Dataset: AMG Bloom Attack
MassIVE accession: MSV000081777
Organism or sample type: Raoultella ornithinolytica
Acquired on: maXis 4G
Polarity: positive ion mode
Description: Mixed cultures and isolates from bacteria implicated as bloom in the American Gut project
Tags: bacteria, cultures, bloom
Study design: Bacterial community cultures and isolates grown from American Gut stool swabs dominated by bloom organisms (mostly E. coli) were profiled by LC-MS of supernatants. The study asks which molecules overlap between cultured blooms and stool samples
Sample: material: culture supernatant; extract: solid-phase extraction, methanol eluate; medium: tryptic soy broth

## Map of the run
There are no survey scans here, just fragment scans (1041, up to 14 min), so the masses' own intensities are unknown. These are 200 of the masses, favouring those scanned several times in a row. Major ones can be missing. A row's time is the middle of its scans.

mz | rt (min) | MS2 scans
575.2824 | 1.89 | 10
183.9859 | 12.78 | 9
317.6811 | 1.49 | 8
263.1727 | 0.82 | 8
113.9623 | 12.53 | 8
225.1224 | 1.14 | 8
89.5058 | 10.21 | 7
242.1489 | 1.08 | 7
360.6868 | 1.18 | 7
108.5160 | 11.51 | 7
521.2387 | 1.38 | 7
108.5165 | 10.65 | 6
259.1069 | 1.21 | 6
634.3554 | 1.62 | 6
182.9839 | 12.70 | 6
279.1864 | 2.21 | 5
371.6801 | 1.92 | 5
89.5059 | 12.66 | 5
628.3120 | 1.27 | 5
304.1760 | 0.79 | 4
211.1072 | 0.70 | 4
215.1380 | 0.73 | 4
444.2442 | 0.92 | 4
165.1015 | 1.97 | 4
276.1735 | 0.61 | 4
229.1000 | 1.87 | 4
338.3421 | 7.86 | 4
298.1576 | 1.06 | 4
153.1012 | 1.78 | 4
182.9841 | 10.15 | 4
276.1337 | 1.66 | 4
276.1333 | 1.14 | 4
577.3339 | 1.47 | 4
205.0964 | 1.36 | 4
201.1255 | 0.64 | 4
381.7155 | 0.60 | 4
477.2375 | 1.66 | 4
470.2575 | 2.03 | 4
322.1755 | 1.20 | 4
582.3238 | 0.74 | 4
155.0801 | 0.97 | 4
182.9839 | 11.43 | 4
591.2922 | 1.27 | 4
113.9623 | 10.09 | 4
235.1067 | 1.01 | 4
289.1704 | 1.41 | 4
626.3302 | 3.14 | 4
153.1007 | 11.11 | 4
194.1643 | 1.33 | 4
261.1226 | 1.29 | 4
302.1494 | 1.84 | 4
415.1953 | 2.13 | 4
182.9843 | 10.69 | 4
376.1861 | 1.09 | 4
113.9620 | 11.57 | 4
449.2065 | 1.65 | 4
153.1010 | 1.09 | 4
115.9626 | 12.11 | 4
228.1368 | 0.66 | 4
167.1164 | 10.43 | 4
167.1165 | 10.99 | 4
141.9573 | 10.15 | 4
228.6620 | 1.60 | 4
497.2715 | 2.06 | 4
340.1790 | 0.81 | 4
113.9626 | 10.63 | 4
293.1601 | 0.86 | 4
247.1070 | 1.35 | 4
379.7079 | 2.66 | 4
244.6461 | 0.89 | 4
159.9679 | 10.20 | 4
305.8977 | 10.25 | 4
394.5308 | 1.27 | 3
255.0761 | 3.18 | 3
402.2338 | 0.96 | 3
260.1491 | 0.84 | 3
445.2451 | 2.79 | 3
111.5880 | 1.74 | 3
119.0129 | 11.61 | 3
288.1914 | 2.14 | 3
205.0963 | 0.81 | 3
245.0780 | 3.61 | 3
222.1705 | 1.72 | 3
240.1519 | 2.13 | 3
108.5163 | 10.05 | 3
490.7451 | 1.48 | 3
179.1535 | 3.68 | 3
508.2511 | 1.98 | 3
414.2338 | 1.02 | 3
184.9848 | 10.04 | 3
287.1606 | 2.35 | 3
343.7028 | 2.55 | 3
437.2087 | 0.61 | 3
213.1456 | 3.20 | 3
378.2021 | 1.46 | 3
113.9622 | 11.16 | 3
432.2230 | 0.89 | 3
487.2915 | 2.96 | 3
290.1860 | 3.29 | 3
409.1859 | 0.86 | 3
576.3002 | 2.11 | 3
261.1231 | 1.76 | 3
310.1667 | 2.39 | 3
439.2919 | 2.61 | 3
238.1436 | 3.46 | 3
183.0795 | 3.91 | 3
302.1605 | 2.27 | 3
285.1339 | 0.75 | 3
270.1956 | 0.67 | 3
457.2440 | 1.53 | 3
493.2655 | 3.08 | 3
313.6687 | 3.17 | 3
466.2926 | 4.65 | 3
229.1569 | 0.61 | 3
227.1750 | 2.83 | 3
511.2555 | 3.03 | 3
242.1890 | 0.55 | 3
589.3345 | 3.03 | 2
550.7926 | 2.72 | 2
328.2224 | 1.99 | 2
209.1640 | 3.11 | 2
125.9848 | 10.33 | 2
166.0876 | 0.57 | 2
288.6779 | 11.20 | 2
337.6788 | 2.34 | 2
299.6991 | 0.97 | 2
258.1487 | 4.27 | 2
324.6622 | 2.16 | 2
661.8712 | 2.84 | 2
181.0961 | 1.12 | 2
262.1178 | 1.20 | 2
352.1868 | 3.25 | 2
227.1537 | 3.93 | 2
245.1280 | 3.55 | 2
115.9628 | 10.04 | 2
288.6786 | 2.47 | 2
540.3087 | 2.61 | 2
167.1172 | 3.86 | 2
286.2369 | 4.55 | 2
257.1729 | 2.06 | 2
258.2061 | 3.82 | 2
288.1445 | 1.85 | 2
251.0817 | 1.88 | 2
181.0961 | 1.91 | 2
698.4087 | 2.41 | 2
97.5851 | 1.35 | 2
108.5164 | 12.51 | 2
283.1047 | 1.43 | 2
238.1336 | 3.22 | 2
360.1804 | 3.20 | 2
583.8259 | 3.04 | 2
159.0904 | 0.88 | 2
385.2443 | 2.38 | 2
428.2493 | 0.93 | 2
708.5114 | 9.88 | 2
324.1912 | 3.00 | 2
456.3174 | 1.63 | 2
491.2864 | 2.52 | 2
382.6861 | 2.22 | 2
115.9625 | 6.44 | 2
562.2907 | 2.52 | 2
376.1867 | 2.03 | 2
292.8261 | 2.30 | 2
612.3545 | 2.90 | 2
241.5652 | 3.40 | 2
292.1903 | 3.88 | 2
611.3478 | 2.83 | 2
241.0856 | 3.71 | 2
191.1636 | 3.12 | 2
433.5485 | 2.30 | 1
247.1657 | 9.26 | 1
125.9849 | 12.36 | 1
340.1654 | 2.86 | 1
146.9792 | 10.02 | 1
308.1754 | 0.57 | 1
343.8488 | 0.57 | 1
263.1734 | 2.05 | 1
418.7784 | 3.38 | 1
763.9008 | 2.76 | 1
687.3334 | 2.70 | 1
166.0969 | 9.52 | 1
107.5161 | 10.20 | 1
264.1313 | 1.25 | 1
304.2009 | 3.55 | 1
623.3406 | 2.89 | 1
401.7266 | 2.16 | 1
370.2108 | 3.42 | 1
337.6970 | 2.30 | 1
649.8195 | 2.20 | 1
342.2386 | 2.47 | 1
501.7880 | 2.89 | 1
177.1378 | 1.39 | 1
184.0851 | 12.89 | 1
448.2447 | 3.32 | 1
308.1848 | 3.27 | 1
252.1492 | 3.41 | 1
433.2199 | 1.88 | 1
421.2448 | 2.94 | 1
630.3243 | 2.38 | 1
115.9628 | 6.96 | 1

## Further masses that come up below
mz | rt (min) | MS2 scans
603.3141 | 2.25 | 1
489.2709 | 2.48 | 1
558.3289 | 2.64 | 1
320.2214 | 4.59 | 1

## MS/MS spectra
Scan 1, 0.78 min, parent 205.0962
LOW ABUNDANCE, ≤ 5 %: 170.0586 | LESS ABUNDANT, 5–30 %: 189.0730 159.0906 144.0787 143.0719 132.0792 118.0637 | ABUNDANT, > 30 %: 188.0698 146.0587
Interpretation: Tryptophan, C11H12N2O2, [M+H]+, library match (level 2). SMILES [nH]1cc(CC(N)C(=O)O)c2ccccc12 Ambiguous: O=C(O)CNCc1c[nH]c2ccccc12 fits too.
Peak formulas, by exact mass: 188.0698: C11H10NO2+ (loss of NH3) | 170.0586: C11H8NO+ (loss of H2O + NH3) | 159.0906: C10H11N2+ (loss of CH2O2) | 146.0587: C9H8NO+ (loss of C2H5NO) | 132.0792: C9H10N+ (loss of C2H3NO2) | 118.0637: C8H8N+ (loss of C3H5NO2)

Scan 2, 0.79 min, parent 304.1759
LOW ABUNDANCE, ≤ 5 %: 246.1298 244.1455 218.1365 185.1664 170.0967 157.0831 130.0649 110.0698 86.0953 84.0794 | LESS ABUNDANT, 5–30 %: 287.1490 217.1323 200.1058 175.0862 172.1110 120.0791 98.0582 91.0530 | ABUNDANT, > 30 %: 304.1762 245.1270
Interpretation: [M+H]+ of C15H21N5O2; probably N=C(N)NCCCC1NC(=O)C(Cc2ccccc2)NC1=O or a near isomer. (p = 0.77).
Peak formulas, by exact mass: 304.1762: C15H22N5O2+ precursor | 287.1490: C15H19N4O2+ (loss of NH3) | 245.1270: C14H17N2O2+ (loss of CH5N3) | 244.1455: C14H18N3O+ (loss of CH4N2O) | 217.1323: C13H17N2O+ (loss of C2H5N3O) | 200.1058: C13H14NO+ | 175.0862: C10H11N2O+ | 172.1110: C12H14N+ | 170.0967: C12H12N+ | 130.0649: C9H8N+ | 120.0791: C8H10N+ | 110.0698: C5H8N3+ | 91.0530: C7H7+ | 86.0953: C5H12N+ | 84.0794: C5H10N+

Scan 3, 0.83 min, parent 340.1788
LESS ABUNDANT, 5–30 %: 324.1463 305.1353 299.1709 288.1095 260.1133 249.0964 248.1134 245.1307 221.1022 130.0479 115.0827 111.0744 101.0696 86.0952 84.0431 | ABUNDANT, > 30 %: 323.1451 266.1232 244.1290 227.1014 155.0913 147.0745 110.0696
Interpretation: Tentatively Alogliptin, Cn1c(=O)cc(N2CCCC(N)C2)n(Cc2ccccc2C#N)c1=O or a related isomer (C18H21N5O2, [M+H]+). This scan alone may not settle the call. (p = 0.53).
Candidates for C18H21N5O2 [M+H]+, with the chance of each: Alogliptin, Cn1c(=O)cc(N2CCCC(N)C2)n(Cc2ccccc2C#N)c1=O 0.34 | not listed 0.66
Peak formulas, by exact mass: 260.1133: C12H14N5O2+ (loss of C6H8) | 248.1134: C11H14N5O2+ (loss of C7H8) | 221.1022: C10H13N4O2+ | 155.0913: C6H11N4O+ | 110.0696: C5H8N3+ | 101.0696: C4H9N2O+ | 86.0952: C5H12N+

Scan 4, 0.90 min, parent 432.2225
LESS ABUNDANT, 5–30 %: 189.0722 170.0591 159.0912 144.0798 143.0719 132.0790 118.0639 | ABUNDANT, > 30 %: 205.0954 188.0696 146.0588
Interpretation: Tentatively CC(C)CC(NC(=O)C(N)CC(N)=O)C(=O)NC(Cc1c[nH]c2ccccc12)C(=O)O or a related isomer (C21H29N5O5, [M+H]+). (p = 0.52).
Candidates for C21H29N5O5 [M+H]+, with the chance of each: CC(C)CC(NC(=O)C(N)CC(N)=O)C(=O)NC(Cc1c[nH]c2ccccc12)C(=O)O 0.23 | CCC(C)C(NC(=O)C(N)CC(N)=O)C(=O)NC(Cc1c[nH]c2ccccc12)C(=O)O 0.07 | not listed 0.70
Peak formulas, by exact mass: 205.0954: C11H13N2O2+ | 188.0696: C11H10NO2+ | 170.0591: C11H8NO+ | 159.0912: C10H11N2+ | 146.0588: C9H8NO+ | 144.0798: C10H10N+ | 132.0790: C9H10N+ | 118.0639: C8H8N+

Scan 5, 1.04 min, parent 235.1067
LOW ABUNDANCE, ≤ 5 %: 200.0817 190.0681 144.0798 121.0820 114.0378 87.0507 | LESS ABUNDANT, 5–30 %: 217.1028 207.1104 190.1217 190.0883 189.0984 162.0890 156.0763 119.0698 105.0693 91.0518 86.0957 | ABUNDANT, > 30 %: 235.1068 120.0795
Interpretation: [M+H]+ of C12H14N2O3; probably CYCLO(-PHE-SER), O=C1NC(Cc2ccccc2)C(=O)NC1CO or a near isomer. (p = 0.70).
Peak formulas, by exact mass: 235.1068: C12H15N2O3+ precursor | 207.1104: C11H15N2O2+ (loss of CO) | 144.0798: C10H10N+ (loss of C2H5NO3) | 120.0795: C8H10N+ | 119.0698: C5H11O3+ | 105.0693: C8H9+

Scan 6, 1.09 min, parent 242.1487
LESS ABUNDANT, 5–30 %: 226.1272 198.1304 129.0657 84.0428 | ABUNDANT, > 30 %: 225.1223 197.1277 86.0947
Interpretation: [M+H]+ of C11H19N3O3; probably CC(C)CC1NC(=O)C(CCC(N)=O)NC1=O or a near isomer. (p = 0.71).
Peak formulas, by exact mass: 225.1223: C11H17N2O3+ (loss of NH3) | 197.1277: C10H17N2O2+ (loss of CH3NO) | 129.0657: C5H9N2O2+ | 86.0947: C5H12N+ | 84.0428: C4H6NO+

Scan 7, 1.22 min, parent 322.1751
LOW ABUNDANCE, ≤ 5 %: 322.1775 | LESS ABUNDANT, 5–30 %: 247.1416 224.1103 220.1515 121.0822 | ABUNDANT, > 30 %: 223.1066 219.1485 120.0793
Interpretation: [M+H]+ of C16H23N3O4; probably Val-Phe-Gly, CC(C)C(N)C(=O)NC(Cc1ccccc1)C(=O)NCC(=O)O or a near isomer. (p = 0.79).
Peak formulas, by exact mass: 322.1775: C16H24N3O4+ precursor | 247.1416: C14H19N2O2+ (loss of C2H5NO2) | 223.1066: C11H15N2O3+ (loss of C5H9NO) | 219.1485: C13H19N2O+ | 120.0793: C8H10N+

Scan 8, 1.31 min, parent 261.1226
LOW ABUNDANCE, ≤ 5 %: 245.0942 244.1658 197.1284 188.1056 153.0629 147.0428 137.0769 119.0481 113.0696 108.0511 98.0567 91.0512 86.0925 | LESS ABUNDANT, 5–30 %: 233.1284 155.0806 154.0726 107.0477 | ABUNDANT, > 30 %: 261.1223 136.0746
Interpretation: [M+H]+ of C14H16N2O3. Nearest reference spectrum cyclo(tyrosyl-prolyl), c1cc(O)ccc1CC1N=C(O)C2CCCN2C1=O; the fit is partial, so an isomer is as likely.
Peak formulas, by exact mass: 261.1223: C14H17N2O3+ precursor | 233.1284: C13H17N2O2+ (loss of CO) | 188.1056: C12H14NO+ (loss of C2H3NO2) | 155.0806: C7H11N2O2+ | 147.0428: C9H7O2+ | 136.0746: C8H10NO+ | 119.0481: C8H7O+ | 113.0696: C5H9N2O+ | 107.0477: C7H7O+ | 91.0512: C2H7N2O2+

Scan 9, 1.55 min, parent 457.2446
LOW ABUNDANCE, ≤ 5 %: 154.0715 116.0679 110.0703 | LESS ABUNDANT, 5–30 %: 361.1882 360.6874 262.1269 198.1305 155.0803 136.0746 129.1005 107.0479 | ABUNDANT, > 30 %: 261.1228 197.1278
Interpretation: Tentatively Mabetailiamide, CC(C)C1NC(=O)C2CCCN2C(=O)C(Cc2ccc(O)cc2)NC(=O)C2CCCN2C1=O or a related isomer (C24H32N4O5, [M+H]+). (p = 0.58).
Peak formulas, by exact mass: 261.1228: C14H17N2O3+ | 197.1278: C10H17N2O2+ | 155.0803: C7H11N2O2+ | 154.0715: C4H12NO5+ | 136.0746: C8H10NO+ | 129.1005: C6H13N2O+ | 110.0703: C5H8N3+ | 107.0479: C7H7O+

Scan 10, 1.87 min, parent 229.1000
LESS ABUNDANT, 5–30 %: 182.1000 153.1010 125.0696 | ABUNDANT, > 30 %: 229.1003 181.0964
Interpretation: Tentatively cyclo(methionylpropyl), CSCCC1NC(=O)C2CCCN2C1=O or a related isomer (C10H16N2O2S, [M+H]+). (p = 0.60).
Peak formulas, by exact mass: 229.1003: C10H17N2O2S+ precursor | 181.0964: C9H13N2O2+ (loss of CH4S) | 153.1010: C8H13N2O+ (loss of C2H4OS) | 125.0696: C6H9N2O+

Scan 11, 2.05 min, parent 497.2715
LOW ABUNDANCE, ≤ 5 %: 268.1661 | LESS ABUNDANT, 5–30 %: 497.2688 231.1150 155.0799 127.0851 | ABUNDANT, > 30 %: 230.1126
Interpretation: Tentatively CCC(C)C(NC(=O)C1CCCN1C(=O)CN)C(=O)N1CCCC1C(=O)NC(CC(N)=O)C(=O)O or a related isomer (C22H36N6O7, [M+H]+). (p = 0.52). Likely class: Polypeptides.
Peak formulas, by exact mass: 497.2688: C22H37N6O7+ precursor | 230.1126: C9H16N3O4+

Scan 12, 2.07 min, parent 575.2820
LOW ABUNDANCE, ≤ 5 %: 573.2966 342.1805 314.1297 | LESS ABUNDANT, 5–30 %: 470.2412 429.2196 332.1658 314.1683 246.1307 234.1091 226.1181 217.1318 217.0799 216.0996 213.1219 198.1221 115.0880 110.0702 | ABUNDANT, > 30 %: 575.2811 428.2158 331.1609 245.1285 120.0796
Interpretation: [M+H]+ of C27H38N6O8; probably NC(=O)CCC(NC(=O)C1CCCN1C(=O)C1CCCN1C(=O)C(N)Cc1ccccc1)C(=O)NC(CO)C(=O)O or a near isomer. (p = 0.74).
Peak formulas, by exact mass: 575.2811: C27H39N6O8+ precursor | 470.2412: C24H32N5O5+ | 342.1805: C19H24N3O3+ | 331.1609: C13H23N4O6+ | 245.1285: C14H17N2O2+ | 234.1091: C8H16N3O5+ | 226.1181: C10H16N3O3+ | 217.1318: C13H17N2O+ | 213.1219: C10H17N2O3+ | 198.1221: C9H16N3O2+ | 120.0796: C8H10N+ | 115.0880: C5H11N2O+ | 110.0702: C5H8N3+

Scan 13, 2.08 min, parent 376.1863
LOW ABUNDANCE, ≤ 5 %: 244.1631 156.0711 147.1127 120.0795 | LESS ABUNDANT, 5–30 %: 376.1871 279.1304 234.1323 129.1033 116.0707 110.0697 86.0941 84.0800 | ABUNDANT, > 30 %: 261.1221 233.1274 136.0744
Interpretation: [M+H]+ of C19H25N3O5; probably Pro-Tyr-Pro, O=C(NC(Cc1ccc(O)cc1)C(=O)N1CCCC1C(=O)O)C1CCCN1 or a near isomer. (p = 0.71).
Peak formulas, by exact mass: 376.1871: C19H26N3O5+ precursor | 279.1304: C14H19N2O4+ (loss of C5H7NO) | 261.1221: C14H17N2O3+ | 244.1631: C11H22N3O3+ | 233.1274: C13H17N2O2+ | 147.1127: C6H15N2O2+ | 136.0744: C8H10NO+ | 129.1033: C6H13N2O+ | 120.0795: C8H10N+ | 116.0707: C5H10NO2+ | 110.0697: C5H8N3+ | 84.0800: C5H10N+

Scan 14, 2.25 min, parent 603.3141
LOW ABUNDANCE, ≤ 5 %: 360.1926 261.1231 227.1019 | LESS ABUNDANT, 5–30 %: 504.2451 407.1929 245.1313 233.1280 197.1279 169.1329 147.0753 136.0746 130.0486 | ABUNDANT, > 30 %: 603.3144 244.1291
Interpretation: [M+H]+ of C29H42N6O8; probably CC(C)C(N)C(=O)N1CCCC1C(=O)NC(Cc1ccc(O)cc1)C(=O)N1CCCC1C(=O)NC(CCC(N)=O)C(=O)O or a near isomer. (p = 0.78). Likely class: Polypeptides.
Peak formulas, by exact mass: 603.3144: C29H43N6O8+ precursor | 504.2451: C24H34N5O7+ (loss of C5H9NO) | 261.1231: C14H17N2O3+ | 244.1291: C10H18N3O4+ | 233.1280: C13H17N2O2+ | 197.1279: C10H17N2O2+ | 169.1329: C9H17N2O+ | 147.0753: C5H11N2O3+ | 136.0746: C8H10NO+ | 130.0486: C5H8NO3+

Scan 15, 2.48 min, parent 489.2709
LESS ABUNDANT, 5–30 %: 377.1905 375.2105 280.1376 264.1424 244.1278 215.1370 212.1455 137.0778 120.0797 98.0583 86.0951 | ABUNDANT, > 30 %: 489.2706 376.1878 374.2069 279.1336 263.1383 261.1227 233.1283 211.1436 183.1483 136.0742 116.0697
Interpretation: Tentatively CC(C)CC(N)C(=O)N1CCCC1C(=O)NC(Cc1ccc(O)cc1)C(=O)N1CCCC1C(=O)O or a related isomer (C25H36N4O6, [M+H]+). This scan alone may not settle the call. (p = 0.52).
Candidates for C25H36N4O6 [M+H]+, with the chance of each: CC(C)CC(N)C(=O)N1CCCC1C(=O)NC(Cc1ccc(O)cc1)C(=O)N1CCCC1C(=O)O 0.30 | CCC(C)C(N)C(=O)N1CCCC1C(=O)NC(Cc1ccc(O)cc1)C(=O)N1CCCC1C(=O)O (in silico) 0.05 | not listed 0.65
Peak formulas, by exact mass: 489.2706: C25H37N4O6+ precursor | 374.2069: C20H28N3O4+ | 279.1336: C14H19N2O4+ | 263.1383: C14H19N2O3+ | 261.1227: C14H17N2O3+ | 244.1278: C10H18N3O4+ | 233.1283: C13H17N2O2+ | 215.1370: C10H19N2O3+ | 211.1436: C11H19N2O2+ | 183.1483: C10H19N2O+ | 120.0797: C8H10N+ | 116.0697: C5H10NO2+ | 86.0951: C5H12N+

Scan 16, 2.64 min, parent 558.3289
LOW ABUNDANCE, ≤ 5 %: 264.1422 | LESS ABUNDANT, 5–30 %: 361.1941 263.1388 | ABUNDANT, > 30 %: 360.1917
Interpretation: [M+H]+ of C29H43N5O6; probably CC(C)C(N)C(=O)NC(C(=O)N1CCCC1C(=O)N1CCCC1C(=O)NC(Cc1ccccc1)C(=O)O)C(C)C or a near isomer. (p = 0.78).
Peak formulas, by exact mass: 360.1917: C19H26N3O4+ | 263.1388: C14H19N2O3+

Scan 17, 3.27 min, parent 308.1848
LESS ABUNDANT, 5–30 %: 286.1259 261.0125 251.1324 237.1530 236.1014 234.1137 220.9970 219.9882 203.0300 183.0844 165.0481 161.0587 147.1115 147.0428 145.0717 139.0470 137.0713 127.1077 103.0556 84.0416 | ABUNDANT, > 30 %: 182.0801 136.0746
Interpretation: [M+H]+ of C17H25NO4; probably Tyr-C8:0, CCCCCCCC(=O)NC(Cc1ccc(O)cc1)C(=O)O or a near isomer. (p = 0.75). Likely class: Carboxylic acids and derivatives.
Candidates for C17H25NO4 [M+H]+, with the chance of each: Tyr-C8:0, CCCCCCCC(=O)NC(Cc1ccc(O)cc1)C(=O)O 0.21 | CCCCCCCC(=O)NC(Cc1cccc(O)c1)C(=O)O (in silico) 0.03 | not listed 0.76
Peak formulas, by exact mass: 234.1137: C13H16NO3+ (loss of C4H10O) | 182.0801: C9H12NO3+ | 161.0587: C10H9O2+ | 147.0428: C9H7O2+ | 136.0746: C8H10NO+ | 103.0556: C8H7+

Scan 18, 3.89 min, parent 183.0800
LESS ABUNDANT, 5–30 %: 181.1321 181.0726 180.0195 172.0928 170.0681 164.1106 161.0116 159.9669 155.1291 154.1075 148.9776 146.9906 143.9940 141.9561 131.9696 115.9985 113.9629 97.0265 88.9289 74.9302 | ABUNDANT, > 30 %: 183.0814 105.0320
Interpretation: Tentatively Benzophenone, O=C(c1ccccc1)c1ccccc1 (C13H10O, [M+H]+).

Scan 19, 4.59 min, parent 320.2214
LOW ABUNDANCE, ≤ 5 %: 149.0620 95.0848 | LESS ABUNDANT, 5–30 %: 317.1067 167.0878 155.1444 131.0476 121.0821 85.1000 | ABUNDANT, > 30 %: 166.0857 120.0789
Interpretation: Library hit: Phe-C10:0; C19H29NO3; [M+H]+; CCCCCCCCCC(=O)NC(Cc1ccccc1)C(=O)O.
Peak formulas, by exact mass: 166.0857: C9H12NO2+ from *NC(Cc1ccccc1)C(=O)O | 131.0476: C9H7O+ | 120.0789: C8H10N+ phenylalanine immonium | 95.0848: C7H11+ | 85.1000: C6H13+

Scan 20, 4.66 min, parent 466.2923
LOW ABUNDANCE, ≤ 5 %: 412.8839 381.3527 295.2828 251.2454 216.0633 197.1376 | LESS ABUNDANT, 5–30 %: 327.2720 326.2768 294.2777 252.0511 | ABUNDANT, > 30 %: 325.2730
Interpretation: Lipid: LPE 17:1 (C22H44NO7P, [M+H]+). The chain is known only by its carbons and double bonds.
Peak formulas, by exact mass: 325.2730: C20H37O3+ | 294.2777: C19H36NO+

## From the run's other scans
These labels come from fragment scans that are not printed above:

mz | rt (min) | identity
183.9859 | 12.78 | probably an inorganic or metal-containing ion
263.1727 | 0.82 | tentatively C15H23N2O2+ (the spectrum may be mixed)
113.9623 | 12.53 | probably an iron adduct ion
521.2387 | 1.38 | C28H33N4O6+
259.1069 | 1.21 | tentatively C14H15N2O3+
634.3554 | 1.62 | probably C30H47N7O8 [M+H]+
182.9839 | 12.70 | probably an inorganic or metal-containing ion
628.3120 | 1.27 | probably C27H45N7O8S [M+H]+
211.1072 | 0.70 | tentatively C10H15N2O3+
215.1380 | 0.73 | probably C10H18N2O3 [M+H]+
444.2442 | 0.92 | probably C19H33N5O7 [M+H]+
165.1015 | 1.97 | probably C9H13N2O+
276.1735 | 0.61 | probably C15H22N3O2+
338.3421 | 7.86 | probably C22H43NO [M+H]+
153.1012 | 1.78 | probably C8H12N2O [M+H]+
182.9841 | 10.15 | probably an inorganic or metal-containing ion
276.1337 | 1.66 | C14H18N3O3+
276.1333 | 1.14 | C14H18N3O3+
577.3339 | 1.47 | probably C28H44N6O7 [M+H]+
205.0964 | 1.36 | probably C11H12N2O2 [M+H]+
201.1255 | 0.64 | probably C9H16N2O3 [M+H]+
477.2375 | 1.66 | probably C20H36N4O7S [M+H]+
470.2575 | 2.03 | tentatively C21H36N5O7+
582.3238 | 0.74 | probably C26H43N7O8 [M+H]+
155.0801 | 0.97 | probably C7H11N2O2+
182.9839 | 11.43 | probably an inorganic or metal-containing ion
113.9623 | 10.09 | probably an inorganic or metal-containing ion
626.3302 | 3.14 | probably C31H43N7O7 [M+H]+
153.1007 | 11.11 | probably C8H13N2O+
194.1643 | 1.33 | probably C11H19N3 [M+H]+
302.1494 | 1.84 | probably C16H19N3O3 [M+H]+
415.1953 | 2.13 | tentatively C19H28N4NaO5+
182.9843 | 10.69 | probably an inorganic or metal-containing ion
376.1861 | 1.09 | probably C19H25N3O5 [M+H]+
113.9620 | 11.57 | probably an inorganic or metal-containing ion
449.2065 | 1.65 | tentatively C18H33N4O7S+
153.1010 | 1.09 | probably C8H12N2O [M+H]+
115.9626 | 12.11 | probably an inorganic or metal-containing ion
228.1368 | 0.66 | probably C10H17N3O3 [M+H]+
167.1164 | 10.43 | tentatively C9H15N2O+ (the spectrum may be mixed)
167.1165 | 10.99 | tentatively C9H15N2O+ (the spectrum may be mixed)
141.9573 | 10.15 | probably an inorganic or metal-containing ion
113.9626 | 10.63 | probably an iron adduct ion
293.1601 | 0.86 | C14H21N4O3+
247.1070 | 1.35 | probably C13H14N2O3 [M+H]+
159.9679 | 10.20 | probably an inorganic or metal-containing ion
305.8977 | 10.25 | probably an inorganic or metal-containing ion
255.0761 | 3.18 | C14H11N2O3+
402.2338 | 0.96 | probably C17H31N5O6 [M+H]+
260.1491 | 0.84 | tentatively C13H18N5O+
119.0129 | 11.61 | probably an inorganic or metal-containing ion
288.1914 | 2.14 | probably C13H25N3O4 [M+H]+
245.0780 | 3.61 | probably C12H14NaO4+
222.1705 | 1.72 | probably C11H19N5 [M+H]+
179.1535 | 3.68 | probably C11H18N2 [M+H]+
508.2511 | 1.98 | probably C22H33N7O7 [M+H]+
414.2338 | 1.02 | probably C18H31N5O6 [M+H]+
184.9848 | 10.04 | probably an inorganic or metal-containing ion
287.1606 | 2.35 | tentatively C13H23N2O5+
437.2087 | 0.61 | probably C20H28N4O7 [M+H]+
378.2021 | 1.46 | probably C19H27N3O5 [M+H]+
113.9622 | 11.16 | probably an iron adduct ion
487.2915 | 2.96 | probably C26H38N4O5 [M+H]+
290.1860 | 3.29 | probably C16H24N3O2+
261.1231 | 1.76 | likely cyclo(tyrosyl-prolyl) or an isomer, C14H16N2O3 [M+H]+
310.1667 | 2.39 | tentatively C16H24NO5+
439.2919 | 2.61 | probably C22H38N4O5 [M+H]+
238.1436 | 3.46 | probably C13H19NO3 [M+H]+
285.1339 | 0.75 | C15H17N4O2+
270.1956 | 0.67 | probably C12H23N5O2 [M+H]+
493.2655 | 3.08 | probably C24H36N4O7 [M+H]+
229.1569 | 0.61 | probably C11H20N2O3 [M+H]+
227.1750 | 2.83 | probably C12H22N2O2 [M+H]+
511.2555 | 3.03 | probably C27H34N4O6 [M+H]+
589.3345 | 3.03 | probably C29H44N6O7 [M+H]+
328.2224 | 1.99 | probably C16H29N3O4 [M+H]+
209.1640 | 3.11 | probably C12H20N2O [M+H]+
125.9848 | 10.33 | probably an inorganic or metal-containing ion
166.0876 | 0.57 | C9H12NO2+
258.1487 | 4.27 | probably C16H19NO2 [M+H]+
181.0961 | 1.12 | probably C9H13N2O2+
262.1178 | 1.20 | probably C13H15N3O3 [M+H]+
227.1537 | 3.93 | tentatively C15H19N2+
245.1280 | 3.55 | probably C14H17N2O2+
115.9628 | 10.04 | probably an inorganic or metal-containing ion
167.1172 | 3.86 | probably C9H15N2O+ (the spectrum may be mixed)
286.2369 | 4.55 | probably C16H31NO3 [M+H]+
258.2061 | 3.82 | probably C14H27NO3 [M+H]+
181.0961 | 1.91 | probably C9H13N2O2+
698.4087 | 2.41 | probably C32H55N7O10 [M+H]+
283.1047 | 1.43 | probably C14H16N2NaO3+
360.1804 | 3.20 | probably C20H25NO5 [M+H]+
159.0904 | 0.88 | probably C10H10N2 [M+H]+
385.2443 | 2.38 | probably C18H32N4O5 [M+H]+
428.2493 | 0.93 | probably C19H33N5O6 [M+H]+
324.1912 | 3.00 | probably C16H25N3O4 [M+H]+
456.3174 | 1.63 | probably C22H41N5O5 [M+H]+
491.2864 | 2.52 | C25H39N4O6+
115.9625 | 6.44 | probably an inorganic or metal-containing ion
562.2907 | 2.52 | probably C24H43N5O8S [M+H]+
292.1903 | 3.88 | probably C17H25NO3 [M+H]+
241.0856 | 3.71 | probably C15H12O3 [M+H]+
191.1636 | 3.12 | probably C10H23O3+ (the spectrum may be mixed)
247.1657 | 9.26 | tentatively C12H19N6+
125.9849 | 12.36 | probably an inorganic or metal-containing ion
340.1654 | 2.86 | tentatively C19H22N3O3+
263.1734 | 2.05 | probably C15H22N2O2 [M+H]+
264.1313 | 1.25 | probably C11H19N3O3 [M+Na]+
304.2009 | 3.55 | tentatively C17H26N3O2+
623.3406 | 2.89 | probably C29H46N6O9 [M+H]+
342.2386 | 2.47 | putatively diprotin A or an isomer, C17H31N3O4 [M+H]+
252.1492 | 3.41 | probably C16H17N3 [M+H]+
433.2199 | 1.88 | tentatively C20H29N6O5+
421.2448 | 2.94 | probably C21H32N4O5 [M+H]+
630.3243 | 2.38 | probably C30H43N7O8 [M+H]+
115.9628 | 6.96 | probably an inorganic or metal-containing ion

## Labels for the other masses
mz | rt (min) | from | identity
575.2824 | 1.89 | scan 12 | likely NC(=O)CCC(NC(=O)C1CCCN1C(=O)C1CCCN1C(=O)C(N)Cc1ccccc1)C(=O)NC(CO)C(=O)O or an isomer, C27H38N6O8 [M+H]+
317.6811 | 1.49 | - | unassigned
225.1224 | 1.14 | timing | probably [M+H-NH3]+ of the molecule that gives 242.1489 (likely CC(C)CC1NC(=O)C(CCC(N)=O)NC1=O or an isomer)
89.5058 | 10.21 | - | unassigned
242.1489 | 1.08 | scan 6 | likely CC(C)CC1NC(=O)C(CCC(N)=O)NC1=O or an isomer, C11H19N3O3 [M+H]+
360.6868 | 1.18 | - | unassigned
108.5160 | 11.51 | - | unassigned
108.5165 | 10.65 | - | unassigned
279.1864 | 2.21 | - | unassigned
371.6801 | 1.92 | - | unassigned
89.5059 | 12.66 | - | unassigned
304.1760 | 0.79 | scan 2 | likely N=C(N)NCCCC1NC(=O)C(Cc2ccccc2)NC1=O or an isomer, C15H21N5O2 [M+H]+
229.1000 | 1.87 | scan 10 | tentatively cyclo(methionylpropyl) or an isomer, C10H16N2O2S [M+H]+
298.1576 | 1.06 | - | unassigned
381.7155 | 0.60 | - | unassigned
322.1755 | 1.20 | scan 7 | likely Val-Phe-Gly or an isomer, C16H23N3O4 [M+H]+
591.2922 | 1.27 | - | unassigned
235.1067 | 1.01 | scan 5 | likely CYCLO(-PHE-SER) or an isomer, C12H14N2O3 [M+H]+
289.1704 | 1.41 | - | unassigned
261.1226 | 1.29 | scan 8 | tentatively cyclo(tyrosyl-prolyl) or an isomer, C14H16N2O3 [M+H]+
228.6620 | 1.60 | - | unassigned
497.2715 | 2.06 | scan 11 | tentatively CCC(C)C(NC(=O)C1CCCN1C(=O)CN)C(=O)N1CCCC1C(=O)NC(CC(N)=O)C(=O)O or an isomer, C22H36N6O7 [M+H]+
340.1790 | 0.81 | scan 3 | tentatively Alogliptin or an isomer, C18H21N5O2 [M+H]+
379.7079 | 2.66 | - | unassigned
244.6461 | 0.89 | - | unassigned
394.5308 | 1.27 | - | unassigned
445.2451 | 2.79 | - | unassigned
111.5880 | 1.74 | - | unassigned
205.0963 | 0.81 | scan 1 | putatively Tryptophan or an isomer, C11H12N2O2 [M+H]+
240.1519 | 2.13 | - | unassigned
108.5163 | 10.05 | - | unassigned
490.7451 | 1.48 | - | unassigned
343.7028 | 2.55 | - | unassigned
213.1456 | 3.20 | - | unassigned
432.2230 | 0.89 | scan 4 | tentatively CC(C)CC(NC(=O)C(N)CC(N)=O)C(=O)NC(Cc1c[nH]c2ccccc12)C(=O)O or an isomer, C21H29N5O5 [M+H]+
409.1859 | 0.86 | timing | probably [2M+H]+ of the molecule that gives 205.0963 (putatively Tryptophan or an isomer)
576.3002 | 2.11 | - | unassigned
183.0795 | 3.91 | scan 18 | tentatively Benzophenone, C13H10O [M+H]+, usually a lab contaminant
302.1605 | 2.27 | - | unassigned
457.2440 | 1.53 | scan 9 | tentatively Mabetailiamide or an isomer, C24H32N4O5 [M+H]+
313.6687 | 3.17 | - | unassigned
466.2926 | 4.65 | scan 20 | LPE 17:1, C22H44NO7P [M+H]+
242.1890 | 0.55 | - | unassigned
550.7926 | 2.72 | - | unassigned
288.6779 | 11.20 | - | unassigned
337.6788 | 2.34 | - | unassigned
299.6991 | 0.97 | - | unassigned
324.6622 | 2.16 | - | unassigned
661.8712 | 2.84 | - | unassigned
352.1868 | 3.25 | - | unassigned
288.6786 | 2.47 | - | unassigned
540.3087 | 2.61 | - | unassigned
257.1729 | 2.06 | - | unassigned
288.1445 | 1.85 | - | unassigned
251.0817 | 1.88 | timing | probably [M+Na]+ of the molecule that gives 229.1000 (tentatively cyclo(methionylpropyl) or an isomer)
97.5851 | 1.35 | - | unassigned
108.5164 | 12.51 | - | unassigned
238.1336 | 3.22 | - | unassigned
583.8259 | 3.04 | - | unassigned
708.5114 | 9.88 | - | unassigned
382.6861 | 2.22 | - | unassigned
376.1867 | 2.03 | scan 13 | likely Pro-Tyr-Pro or an isomer, C19H25N3O5 [M+H]+
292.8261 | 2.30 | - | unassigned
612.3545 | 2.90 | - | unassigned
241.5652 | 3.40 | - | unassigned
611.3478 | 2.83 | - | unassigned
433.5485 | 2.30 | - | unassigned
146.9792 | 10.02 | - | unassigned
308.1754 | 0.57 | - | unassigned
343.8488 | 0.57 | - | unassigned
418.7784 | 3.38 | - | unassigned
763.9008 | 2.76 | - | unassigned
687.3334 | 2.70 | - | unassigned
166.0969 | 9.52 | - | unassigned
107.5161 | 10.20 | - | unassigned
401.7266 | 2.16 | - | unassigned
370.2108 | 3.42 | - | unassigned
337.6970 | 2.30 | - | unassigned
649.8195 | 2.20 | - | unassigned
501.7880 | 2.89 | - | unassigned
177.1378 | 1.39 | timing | probably [M+H-NH3]+ of the molecule that gives 194.1643 (C11H19N3)
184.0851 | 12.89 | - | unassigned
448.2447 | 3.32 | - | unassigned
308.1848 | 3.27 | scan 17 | likely Tyr-C8:0 or an isomer, C17H25NO4 [M+H]+
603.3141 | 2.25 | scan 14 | likely CC(C)C(N)C(=O)N1CCCC1C(=O)NC(Cc1ccc(O)cc1)C(=O)N1CCCC1C(=O)NC(CCC(N)=O)C(=O)O or an isomer, C29H42N6O8 [M+H]+
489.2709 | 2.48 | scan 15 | tentatively CC(C)CC(N)C(=O)N1CCCC1C(=O)NC(Cc1ccc(O)cc1)C(=O)N1CCCC1C(=O)O or an isomer, C25H36N4O6 [M+H]+
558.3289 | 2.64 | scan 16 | likely CC(C)C(N)C(=O)NC(C(=O)N1CCCC1C(=O)N1CCCC1C(=O)NC(Cc1ccccc1)C(=O)O)C(C)C or an isomer, C29H43N5O6 [M+H]+
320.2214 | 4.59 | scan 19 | putatively Phe-C10:0, C19H29NO3 [M+H]+

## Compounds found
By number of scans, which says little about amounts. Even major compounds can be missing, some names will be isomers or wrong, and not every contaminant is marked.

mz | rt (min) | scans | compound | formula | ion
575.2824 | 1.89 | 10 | likely NC(=O)CCC(NC(=O)C1CCCN1C(=O)C1CCCN1C(=O)C(N)Cc1ccccc1)C(=O)NC(CO)C(=O)O or an isomer | C27H38N6O8 | [M+H]+
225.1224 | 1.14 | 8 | likely CC(C)CC1NC(=O)C(CCC(N)=O)NC1=O or an isomer | C11H19N3O3 | probably [M+H-NH3]+
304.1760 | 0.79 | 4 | likely N=C(N)NCCCC1NC(=O)C(Cc2ccccc2)NC1=O or an isomer | C15H21N5O2 | [M+H]+
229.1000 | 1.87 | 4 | tentatively cyclo(methionylpropyl) or an isomer | C10H16N2O2S | [M+H]+
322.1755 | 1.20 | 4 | likely Val-Phe-Gly or an isomer | C16H23N3O4 | [M+H]+
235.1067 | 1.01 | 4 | likely CYCLO(-PHE-SER) or an isomer | C12H14N2O3 | [M+H]+
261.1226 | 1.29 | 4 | tentatively cyclo(tyrosyl-prolyl) or an isomer | C14H16N2O3 | [M+H]+
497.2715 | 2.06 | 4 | tentatively CCC(C)C(NC(=O)C1CCCN1C(=O)CN)C(=O)N1CCCC1C(=O)NC(CC(N)=O)C(=O)O or an isomer | C22H36N6O7 | [M+H]+
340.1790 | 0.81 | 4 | tentatively Alogliptin or an isomer | C18H21N5O2 | [M+H]+
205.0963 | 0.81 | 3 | putatively Tryptophan or an isomer | C11H12N2O2 | [M+H]+
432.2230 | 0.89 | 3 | tentatively CC(C)CC(NC(=O)C(N)CC(N)=O)C(=O)NC(Cc1c[nH]c2ccccc12)C(=O)O or an isomer | C21H29N5O5 | [M+H]+
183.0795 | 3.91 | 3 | tentatively Benzophenone, usually a lab contaminant | C13H10O | [M+H]+
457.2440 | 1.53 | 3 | tentatively Mabetailiamide or an isomer | C24H32N4O5 | [M+H]+
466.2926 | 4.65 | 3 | LPE 17:1 | C22H44NO7P | [M+H]+
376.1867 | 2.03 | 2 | likely Pro-Tyr-Pro or an isomer | C19H25N3O5 | [M+H]+
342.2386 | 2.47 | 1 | putatively diprotin A or an isomer | C17H31N3O4 | [M+H]+
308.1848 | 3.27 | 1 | likely Tyr-C8:0 or an isomer | C17H25NO4 | [M+H]+
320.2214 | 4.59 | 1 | putatively Phe-C10:0 | C19H29NO3 | [M+H]+
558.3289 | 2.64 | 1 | likely CC(C)C(N)C(=O)NC(C(=O)N1CCCC1C(=O)N1CCCC1C(=O)NC(Cc1ccccc1)C(=O)O)C(C)C or an isomer | C29H43N5O6 | [M+H]+
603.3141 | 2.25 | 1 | likely CC(C)C(N)C(=O)N1CCCC1C(=O)NC(Cc1ccc(O)cc1)C(=O)N1CCCC1C(=O)NC(CCC(N)=O)C(=O)O or an isomer | C29H42N6O8 | [M+H]+
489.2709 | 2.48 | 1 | tentatively CC(C)CC(N)C(=O)N1CCCC1C(=O)NC(Cc1ccc(O)cc1)C(=O)N1CCCC1C(=O)O or an isomer | C25H36N4O6 | [M+H]+